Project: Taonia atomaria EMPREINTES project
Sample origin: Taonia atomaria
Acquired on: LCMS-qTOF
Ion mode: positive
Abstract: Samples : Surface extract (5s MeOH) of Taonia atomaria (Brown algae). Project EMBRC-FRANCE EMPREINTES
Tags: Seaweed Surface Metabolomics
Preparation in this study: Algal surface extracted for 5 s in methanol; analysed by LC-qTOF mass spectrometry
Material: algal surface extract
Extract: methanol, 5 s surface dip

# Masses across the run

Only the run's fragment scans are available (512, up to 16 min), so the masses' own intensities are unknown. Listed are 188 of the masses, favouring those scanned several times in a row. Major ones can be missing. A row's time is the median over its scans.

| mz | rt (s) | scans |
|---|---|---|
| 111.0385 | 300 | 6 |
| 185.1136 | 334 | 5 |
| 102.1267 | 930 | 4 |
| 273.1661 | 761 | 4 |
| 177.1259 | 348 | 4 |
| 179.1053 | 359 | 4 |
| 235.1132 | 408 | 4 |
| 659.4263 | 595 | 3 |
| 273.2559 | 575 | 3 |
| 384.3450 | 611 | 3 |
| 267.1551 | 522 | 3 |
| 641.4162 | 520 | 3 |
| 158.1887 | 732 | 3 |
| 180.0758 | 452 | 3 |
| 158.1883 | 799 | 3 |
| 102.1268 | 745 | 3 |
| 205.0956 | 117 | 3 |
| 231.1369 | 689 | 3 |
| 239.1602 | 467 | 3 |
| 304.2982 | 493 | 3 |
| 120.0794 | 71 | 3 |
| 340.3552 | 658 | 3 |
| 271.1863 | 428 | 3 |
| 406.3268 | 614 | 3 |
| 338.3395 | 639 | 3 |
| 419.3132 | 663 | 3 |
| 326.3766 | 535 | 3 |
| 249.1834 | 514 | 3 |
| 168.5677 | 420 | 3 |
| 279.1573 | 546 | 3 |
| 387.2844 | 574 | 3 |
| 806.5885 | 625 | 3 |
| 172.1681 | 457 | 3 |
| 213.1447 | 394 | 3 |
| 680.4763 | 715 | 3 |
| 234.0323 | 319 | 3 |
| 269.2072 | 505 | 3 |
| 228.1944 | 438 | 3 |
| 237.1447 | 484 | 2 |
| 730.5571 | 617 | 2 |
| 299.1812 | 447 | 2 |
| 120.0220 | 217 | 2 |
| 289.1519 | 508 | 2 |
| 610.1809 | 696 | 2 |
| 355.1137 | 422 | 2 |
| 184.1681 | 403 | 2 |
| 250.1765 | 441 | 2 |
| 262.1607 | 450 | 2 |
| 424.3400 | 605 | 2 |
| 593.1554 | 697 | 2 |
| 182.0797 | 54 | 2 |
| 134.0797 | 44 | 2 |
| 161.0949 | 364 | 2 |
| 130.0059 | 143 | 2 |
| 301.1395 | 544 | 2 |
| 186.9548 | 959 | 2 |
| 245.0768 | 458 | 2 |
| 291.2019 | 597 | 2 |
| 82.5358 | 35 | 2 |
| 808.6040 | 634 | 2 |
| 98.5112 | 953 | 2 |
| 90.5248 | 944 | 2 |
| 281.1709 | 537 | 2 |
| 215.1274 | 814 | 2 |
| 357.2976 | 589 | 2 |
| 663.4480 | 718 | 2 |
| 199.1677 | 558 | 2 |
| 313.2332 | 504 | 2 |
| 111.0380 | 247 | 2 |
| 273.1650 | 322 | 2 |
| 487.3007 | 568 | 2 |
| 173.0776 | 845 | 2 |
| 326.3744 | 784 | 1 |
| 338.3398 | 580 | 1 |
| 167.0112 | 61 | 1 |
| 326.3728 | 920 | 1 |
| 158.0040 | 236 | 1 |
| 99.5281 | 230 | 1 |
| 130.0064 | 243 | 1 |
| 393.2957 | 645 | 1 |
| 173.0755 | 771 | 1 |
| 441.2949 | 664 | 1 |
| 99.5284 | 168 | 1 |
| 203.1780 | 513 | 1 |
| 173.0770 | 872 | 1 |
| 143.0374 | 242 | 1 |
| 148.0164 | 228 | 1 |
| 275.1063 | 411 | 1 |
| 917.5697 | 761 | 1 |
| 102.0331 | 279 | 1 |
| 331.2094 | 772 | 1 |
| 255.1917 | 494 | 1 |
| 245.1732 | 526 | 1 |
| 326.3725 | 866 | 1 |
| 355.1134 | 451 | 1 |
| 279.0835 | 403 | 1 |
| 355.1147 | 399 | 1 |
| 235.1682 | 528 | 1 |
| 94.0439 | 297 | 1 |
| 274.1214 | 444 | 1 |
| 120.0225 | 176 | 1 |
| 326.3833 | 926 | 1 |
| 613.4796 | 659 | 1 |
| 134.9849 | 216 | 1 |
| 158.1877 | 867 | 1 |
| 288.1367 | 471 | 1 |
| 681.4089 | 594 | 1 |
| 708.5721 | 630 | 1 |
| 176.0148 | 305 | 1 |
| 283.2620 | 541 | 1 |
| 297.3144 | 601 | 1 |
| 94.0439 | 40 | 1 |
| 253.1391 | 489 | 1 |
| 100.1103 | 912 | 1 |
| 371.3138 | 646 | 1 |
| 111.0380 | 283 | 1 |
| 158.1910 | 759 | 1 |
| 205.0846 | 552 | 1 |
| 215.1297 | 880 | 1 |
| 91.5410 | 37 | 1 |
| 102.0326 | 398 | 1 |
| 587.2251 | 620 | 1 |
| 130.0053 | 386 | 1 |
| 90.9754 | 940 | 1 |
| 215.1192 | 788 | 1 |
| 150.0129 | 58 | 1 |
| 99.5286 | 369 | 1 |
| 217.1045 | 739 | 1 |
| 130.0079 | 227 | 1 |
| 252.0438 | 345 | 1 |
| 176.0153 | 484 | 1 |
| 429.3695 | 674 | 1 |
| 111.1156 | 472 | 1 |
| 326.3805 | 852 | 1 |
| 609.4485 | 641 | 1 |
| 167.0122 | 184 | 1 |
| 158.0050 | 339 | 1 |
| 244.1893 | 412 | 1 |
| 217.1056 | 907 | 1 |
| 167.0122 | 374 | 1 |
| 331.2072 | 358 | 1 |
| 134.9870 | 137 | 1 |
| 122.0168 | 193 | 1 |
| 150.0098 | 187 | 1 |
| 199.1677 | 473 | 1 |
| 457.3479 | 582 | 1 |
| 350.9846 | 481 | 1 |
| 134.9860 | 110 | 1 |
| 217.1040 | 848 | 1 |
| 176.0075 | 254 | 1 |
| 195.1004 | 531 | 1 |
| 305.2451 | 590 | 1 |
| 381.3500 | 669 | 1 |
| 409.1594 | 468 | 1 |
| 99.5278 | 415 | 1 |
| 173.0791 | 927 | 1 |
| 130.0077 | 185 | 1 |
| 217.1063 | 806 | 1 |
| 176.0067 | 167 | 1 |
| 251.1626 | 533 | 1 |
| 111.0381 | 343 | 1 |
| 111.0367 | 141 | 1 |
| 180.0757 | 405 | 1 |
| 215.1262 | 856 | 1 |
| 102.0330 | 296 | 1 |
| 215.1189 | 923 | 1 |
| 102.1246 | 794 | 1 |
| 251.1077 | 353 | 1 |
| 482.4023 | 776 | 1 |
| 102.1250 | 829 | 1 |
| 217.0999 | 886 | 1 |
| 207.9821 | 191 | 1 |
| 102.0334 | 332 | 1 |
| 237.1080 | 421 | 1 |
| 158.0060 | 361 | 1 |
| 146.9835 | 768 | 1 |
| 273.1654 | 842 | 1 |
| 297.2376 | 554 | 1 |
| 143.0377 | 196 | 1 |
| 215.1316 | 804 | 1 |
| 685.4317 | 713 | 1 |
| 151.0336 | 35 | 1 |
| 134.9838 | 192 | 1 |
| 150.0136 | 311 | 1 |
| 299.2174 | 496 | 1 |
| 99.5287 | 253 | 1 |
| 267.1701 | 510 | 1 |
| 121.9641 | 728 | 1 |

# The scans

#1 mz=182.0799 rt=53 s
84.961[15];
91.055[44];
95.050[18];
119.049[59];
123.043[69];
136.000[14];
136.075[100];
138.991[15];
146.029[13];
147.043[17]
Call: Ion C9H12NO3+, likely [M+H]+ of C9H11NO3; structure open. (p = 0.80). Likely class: Carboxylic acids and derivatives.
Annotated peaks:
  m/z 136.075 C8H10NO+ (CH2O2 lost)
  m/z 123.043 C7H7O2+ (C2H5NO lost)
  m/z 119.049 C8H7O+ (CH5NO2 lost)
  m/z 95.050 C6H7O+ (C3H5NO2 lost)
  m/z 91.055 C7H7+ (C2H5NO3 lost)
Structure candidates for C9H11NO3 [M+H]+, most likely first:
  Tyrosine, NC(Cc1ccc(O)cc1)C(=O)O (0.26)
  o-Tyrosine, NC(Cc1ccccc1O)C(=O)O (0.06)
  3-Hydroxyphenylalanine, NC(Cc1cccc(O)c1)C(=O)O (0.04)
  not listed (0.64)

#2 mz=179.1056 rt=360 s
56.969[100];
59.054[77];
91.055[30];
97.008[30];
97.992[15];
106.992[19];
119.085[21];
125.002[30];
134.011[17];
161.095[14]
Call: Ion C11H15O2+, likely [M+H]+ of C11H14O2; structure open. Much of the strong signal is not assigned to this ion.

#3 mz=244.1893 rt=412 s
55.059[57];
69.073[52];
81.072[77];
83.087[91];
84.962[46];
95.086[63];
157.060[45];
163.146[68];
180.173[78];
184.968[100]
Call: Ion C13H26NO3+, likely [M+H]+ of C13H25NO3; structure open. Much of the strong signal is not assigned to this ion.

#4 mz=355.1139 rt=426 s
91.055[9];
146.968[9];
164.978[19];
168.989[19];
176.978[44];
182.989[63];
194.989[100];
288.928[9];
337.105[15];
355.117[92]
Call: Ion C18H20NaO6+, likely [M+Na]+ of C18H20O6; structure open. (p = 0.71).
Annotated peaks:
  m/z 355.117 C18H20NaO6+ (precursor)
  m/z 337.105 C18H18NaO5+ (H2O lost)
  m/z 194.989 C6H4NaO6+ (C12H16 lost)
  m/z 91.055 C7H7+

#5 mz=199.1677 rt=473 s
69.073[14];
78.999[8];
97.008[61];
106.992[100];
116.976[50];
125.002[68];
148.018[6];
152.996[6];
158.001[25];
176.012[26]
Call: Ion C12H23O2+, likely [M+H]+ of C12H22O2; structure open. Much of the strong signal is not assigned to this ion.

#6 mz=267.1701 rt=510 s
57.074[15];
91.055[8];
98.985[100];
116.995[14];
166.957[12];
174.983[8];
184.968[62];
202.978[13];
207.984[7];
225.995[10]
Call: Ion C12H28O4P+, likely [M+H]+ of C12H27O4P; structure open. Much of the strong signal is not assigned to this ion.

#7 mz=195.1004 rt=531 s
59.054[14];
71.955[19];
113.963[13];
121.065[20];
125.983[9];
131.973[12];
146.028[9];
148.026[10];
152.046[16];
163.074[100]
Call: Ion C11H15O3+, likely [M+H]+ of C11H14O3; structure open.

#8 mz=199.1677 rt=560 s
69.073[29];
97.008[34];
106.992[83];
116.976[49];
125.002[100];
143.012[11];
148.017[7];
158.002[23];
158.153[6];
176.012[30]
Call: Ion C12H23O2+, likely [M+H]+ of C12H22O2; structure open. Much of the strong signal is not assigned to this ion.

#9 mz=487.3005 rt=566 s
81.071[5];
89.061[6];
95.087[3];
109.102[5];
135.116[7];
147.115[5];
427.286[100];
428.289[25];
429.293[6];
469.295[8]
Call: Ion C27H44NaO6+, likely [M+Na]+ of C27H44O6; structure open. This scan alone may not settle the call. (p = 0.78).
Annotated peaks:
  m/z 469.295 C27H42NaO5+ (H2O lost)
  m/z 135.116 C10H15+
  m/z 109.102 C8H13+

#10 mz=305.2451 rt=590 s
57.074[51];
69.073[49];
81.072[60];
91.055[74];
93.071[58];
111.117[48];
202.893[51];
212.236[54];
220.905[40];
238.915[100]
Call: Ion C20H33O2+, likely [M+H]+ of C20H32O2; structure open. Much of the strong signal is not assigned to this ion.

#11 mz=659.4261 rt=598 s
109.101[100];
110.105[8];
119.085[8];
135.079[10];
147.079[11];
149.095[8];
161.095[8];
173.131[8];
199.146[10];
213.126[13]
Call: Fucoxanthin, C42H58O6, [M+H]+, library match (level 2). SMILES C(=CC=C(C)C=C=C1C(C)(C)CC(OC(C)=O)CC1(C)O)C(C)=CC=CC=C(C)C=CC=C(C)C(=O)CC12OC1(C)CC(O)CC2(C)C.
Annotated peaks:
  m/z 213.126 C15H17O+
  m/z 147.079 C10H11O+
  m/z 135.079 C9H11O+
  m/z 119.085 C9H11+
  m/z 109.101 C8H13+

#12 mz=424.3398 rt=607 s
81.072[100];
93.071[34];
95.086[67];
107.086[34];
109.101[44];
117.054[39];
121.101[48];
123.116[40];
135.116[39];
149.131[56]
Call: Ion C25H46NO4+, likely [M+NH4]+ of C25H42O4; structure open. (p = 0.96). Likely class: Prenol lipids.
Annotated peaks:
  m/z 135.116 C10H15+
  m/z 123.116 C9H15+
  m/z 121.101 C9H13+
  m/z 117.054 C5H9O3+
  m/z 109.101 C8H13+
  m/z 107.086 C8H11+
  m/z 95.086 C7H11+
  m/z 93.071 C7H9+

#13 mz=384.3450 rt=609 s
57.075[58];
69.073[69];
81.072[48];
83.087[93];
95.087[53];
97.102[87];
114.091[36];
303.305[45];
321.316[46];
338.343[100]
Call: Ion C23H46NO3+, likely [M+H]+ of C23H45NO3; structure open. (p = 0.97).
Annotated peaks:
  m/z 338.343 C22H44NO+ (CH2O2 lost)
  m/z 321.316 C22H41O+ (CH5NO2 lost)
  m/z 303.305 C22H39+
  m/z 114.091 C6H12NO+
  m/z 97.102 C7H13+
  m/z 95.087 C7H11+

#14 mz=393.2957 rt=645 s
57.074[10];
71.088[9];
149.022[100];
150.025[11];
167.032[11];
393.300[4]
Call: Ion C22H42NaO4+, likely [M+Na]+ of C22H42O4; structure open. (p = 0.83).
Annotated peaks:
  m/z 393.300 C22H42NaO4+ (precursor)
  m/z 167.032 C6H8NaO4+
Structure candidates for C22H42O4 [M+Na]+, most likely first:
  Dioctyl adipate, CCCCCCCCOC(=O)CCCCC(=O)OCCCCCCCC (0.22)
  not listed (0.78)

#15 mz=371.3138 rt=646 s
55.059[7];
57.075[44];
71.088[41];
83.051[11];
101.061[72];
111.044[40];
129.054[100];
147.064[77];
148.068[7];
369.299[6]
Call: Elutes with scan 14, and together they fit one molecule, C22H42O4, as [M+Na]+ there and [M+H]+ here. [M+H]+ of Di(2-ethylhexyl) adipate (C22H42O4); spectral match. CCCCC(CC)COC(=O)CCCCC(=O)OCC(CC)CCCC. (Fatty Acyls).
Annotated peaks:
  m/z 147.064 C6H11O4+
  m/z 129.054 C6H9O3+
  m/z 111.044 C6H7O2+
  m/z 101.061 C5H9O2+

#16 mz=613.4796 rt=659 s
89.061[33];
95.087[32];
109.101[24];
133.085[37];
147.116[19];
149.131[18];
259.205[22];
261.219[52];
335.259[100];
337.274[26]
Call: Ion C39H65O5+, likely [M+H]+ of C39H64O5; structure open. (p = 0.97).
Annotated peaks:
  m/z 337.274 C21H37O3+
  m/z 335.259 C21H35O3+
  m/z 261.219 C18H29O+
  m/z 259.205 C18H27O+
  m/z 147.116 C11H15+
  m/z 109.101 C8H13+
  m/z 95.087 C7H11+

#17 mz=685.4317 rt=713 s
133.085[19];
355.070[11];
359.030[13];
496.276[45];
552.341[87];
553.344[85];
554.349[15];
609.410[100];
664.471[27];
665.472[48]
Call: [M+Na]+ of C42H63O4P, probably Tris(2,4-di-tert-butylphenyl)phosphate, CC(C)(C)c1ccc(OP(=O)(Oc2ccc(C(C)(C)C)cc2C(C)(C)C)Oc2ccc(C(C)(C)C)cc2C(C)(C)C)c(C(C)(C)C)c1. Another ion of the same compound would help confirm this. (p = 0.70)

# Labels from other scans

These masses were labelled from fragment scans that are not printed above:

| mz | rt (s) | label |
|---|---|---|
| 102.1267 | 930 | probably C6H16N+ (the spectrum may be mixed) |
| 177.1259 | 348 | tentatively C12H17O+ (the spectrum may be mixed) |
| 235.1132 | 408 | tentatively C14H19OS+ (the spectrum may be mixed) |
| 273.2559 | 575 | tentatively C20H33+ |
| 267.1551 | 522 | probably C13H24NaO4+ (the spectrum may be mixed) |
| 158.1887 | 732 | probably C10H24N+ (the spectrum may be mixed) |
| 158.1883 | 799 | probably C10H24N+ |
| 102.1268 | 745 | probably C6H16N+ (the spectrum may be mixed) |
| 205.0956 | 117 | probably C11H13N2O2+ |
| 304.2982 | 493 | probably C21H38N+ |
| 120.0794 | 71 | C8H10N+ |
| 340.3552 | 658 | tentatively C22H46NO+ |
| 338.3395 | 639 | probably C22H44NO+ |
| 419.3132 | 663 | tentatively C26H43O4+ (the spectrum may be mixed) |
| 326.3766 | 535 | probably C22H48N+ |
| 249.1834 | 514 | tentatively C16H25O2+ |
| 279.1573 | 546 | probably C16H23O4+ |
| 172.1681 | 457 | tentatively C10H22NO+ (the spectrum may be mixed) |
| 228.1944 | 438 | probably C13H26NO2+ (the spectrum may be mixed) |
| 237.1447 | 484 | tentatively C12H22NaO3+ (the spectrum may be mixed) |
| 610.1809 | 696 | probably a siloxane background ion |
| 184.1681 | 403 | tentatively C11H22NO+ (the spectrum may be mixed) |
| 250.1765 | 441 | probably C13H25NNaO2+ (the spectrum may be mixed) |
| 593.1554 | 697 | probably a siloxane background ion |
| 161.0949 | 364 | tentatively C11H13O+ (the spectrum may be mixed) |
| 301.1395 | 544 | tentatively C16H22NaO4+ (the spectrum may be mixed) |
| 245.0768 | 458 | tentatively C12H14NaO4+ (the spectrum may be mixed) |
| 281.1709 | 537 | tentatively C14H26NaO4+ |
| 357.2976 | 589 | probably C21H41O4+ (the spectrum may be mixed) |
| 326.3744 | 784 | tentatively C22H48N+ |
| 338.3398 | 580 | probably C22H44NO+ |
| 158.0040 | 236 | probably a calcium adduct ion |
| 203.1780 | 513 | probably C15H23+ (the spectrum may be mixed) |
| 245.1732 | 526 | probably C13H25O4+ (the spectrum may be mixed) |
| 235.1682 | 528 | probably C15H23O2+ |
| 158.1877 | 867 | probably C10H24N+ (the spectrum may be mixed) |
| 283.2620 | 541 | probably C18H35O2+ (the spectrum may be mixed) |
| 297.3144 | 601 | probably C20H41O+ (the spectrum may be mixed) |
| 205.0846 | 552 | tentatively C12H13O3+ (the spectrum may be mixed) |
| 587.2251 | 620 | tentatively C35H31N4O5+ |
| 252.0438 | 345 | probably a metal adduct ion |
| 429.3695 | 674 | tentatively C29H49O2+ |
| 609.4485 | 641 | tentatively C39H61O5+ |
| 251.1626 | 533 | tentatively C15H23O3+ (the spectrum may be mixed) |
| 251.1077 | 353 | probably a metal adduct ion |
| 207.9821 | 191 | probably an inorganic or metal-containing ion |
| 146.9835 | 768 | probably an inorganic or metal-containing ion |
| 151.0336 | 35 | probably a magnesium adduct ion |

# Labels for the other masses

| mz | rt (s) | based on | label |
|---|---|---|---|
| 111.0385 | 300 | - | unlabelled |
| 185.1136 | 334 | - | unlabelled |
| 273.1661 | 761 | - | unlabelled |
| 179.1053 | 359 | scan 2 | probably C11H14O2 [M+H]+ (the spectrum may be mixed) |
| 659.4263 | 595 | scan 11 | putatively Fucoxanthin, C42H58O6 [M+H]+ |
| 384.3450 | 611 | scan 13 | probably C23H45NO3 [M+H]+ |
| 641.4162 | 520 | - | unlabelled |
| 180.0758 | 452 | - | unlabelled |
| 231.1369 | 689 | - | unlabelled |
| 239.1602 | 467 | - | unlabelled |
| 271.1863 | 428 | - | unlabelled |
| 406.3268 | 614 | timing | probably [M+Na]+ of the molecule that gives 384.3450 (C23H45NO3) |
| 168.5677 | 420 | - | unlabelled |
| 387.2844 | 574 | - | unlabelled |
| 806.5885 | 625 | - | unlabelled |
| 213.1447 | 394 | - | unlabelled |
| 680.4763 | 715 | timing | probably [M+NH4]+ of the molecule that gives 685.4317 (likely Tris(2,4-di-tert-butylphenyl)phosphate), usually a lab contaminant |
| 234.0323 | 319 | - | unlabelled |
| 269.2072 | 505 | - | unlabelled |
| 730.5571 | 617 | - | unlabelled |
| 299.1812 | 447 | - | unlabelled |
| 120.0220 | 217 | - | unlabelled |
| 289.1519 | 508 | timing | probably [M+Na]+ of the molecule that gives 267.1701 (C12H27O4P) |
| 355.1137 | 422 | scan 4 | probably C18H20O6 [M+Na]+ |
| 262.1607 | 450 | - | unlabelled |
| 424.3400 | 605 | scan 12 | probably C25H42O4 [M+NH4]+ |
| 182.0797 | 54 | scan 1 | probably C9H11NO3 [M+H]+ |
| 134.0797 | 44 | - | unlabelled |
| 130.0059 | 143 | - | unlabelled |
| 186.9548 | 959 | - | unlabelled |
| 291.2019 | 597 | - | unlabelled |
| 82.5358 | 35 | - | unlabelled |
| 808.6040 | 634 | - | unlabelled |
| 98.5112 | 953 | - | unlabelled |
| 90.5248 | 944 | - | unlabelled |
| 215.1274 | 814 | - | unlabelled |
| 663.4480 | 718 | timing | probably [M+H]+ of the molecule that gives 685.4317 (likely Tris(2,4-di-tert-butylphenyl)phosphate), usually a lab contaminant |
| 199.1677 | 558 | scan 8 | probably C12H22O2 [M+H]+ (the spectrum may be mixed) |
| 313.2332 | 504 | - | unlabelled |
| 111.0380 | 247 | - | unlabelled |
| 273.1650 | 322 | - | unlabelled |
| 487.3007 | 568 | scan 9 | probably C27H44O6 [M+Na]+ |
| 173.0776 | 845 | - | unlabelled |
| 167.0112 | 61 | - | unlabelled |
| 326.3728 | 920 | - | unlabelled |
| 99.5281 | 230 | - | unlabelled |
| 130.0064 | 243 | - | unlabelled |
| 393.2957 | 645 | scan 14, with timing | probably [M+Na]+ of the molecule that gives 371.3138 (putatively Di(2-ethylhexyl) adipate), usually a lab contaminant |
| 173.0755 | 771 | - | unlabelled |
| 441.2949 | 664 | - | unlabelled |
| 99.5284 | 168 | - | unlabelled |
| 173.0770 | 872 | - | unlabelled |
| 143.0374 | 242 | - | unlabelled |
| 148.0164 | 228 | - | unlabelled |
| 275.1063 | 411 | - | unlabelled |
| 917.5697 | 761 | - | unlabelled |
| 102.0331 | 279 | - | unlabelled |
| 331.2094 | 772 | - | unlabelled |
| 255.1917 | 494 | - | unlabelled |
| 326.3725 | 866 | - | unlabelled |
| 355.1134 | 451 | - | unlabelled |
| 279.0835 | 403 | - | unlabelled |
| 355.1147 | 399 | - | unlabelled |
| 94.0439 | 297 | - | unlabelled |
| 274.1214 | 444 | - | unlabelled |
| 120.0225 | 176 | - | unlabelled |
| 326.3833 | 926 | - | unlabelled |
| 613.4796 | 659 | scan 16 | probably C39H64O5 [M+H]+ |
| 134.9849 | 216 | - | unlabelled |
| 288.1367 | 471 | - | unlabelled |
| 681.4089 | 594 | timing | probably [M+Na]+ of the molecule that gives 659.4263 (putatively Fucoxanthin) |
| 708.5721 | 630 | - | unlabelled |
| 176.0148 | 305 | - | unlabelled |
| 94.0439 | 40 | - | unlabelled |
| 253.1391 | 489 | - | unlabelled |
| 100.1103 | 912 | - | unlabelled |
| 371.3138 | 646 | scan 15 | putatively Di(2-ethylhexyl) adipate, C22H42O4 [M+H]+, usually a lab contaminant |
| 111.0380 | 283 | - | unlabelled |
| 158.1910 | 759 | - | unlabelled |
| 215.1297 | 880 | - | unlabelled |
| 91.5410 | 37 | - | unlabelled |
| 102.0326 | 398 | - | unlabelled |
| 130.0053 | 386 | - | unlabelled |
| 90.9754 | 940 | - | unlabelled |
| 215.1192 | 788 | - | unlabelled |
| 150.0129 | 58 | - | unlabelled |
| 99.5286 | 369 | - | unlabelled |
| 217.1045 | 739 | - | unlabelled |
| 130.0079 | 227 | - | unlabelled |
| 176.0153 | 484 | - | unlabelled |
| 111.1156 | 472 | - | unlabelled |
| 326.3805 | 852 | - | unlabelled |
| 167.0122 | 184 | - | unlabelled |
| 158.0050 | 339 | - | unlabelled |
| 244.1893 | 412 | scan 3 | probably C13H25NO3 [M+H]+ (the spectrum may be mixed) |
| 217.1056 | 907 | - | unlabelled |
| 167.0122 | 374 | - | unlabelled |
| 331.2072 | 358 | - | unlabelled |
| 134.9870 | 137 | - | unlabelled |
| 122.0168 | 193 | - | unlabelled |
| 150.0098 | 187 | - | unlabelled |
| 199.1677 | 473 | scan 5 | probably C12H22O2 [M+H]+ (the spectrum may be mixed) |
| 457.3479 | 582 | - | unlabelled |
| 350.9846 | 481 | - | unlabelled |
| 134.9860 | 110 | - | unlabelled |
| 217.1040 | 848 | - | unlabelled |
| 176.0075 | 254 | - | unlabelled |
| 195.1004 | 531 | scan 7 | probably C11H14O3 [M+H]+ |
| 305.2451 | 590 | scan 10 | probably C20H32O2 [M+H]+ (the spectrum may be mixed) |
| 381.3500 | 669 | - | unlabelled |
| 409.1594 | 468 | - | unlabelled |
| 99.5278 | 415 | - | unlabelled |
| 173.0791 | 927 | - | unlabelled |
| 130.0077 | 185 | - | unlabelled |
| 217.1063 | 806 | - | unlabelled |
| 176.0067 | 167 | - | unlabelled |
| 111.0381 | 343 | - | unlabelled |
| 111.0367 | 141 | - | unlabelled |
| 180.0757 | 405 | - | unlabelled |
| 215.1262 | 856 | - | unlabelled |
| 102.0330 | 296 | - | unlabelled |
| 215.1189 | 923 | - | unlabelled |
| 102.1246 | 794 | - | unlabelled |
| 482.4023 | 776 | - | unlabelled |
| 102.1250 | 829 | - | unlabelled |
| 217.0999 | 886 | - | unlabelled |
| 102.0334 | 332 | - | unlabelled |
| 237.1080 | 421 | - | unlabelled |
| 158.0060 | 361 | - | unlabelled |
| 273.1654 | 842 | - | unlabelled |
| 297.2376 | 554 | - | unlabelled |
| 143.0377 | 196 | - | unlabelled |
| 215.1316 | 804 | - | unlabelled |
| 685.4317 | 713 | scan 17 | likely Tris(2,4-di-tert-butylphenyl)phosphate, C42H63O4P [M+Na]+, usually a lab contaminant |
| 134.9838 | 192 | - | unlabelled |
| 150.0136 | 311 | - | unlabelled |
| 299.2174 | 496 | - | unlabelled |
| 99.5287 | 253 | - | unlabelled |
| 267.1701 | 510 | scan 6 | probably C12H27O4P [M+H]+ (the spectrum may be mixed) |
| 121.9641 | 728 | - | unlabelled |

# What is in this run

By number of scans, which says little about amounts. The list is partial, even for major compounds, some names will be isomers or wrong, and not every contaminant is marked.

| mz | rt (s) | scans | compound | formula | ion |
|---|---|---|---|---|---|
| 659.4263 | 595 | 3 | putatively Fucoxanthin | C42H58O6 | [M+H]+ |
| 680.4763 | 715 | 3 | likely Tris(2,4-di-tert-butylphenyl)phosphate, usually a lab contaminant | C42H63O4P | probably [M+NH4]+ |
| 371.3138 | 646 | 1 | putatively Di(2-ethylhexyl) adipate, usually a lab contaminant | C22H42O4 | [M+H]+ |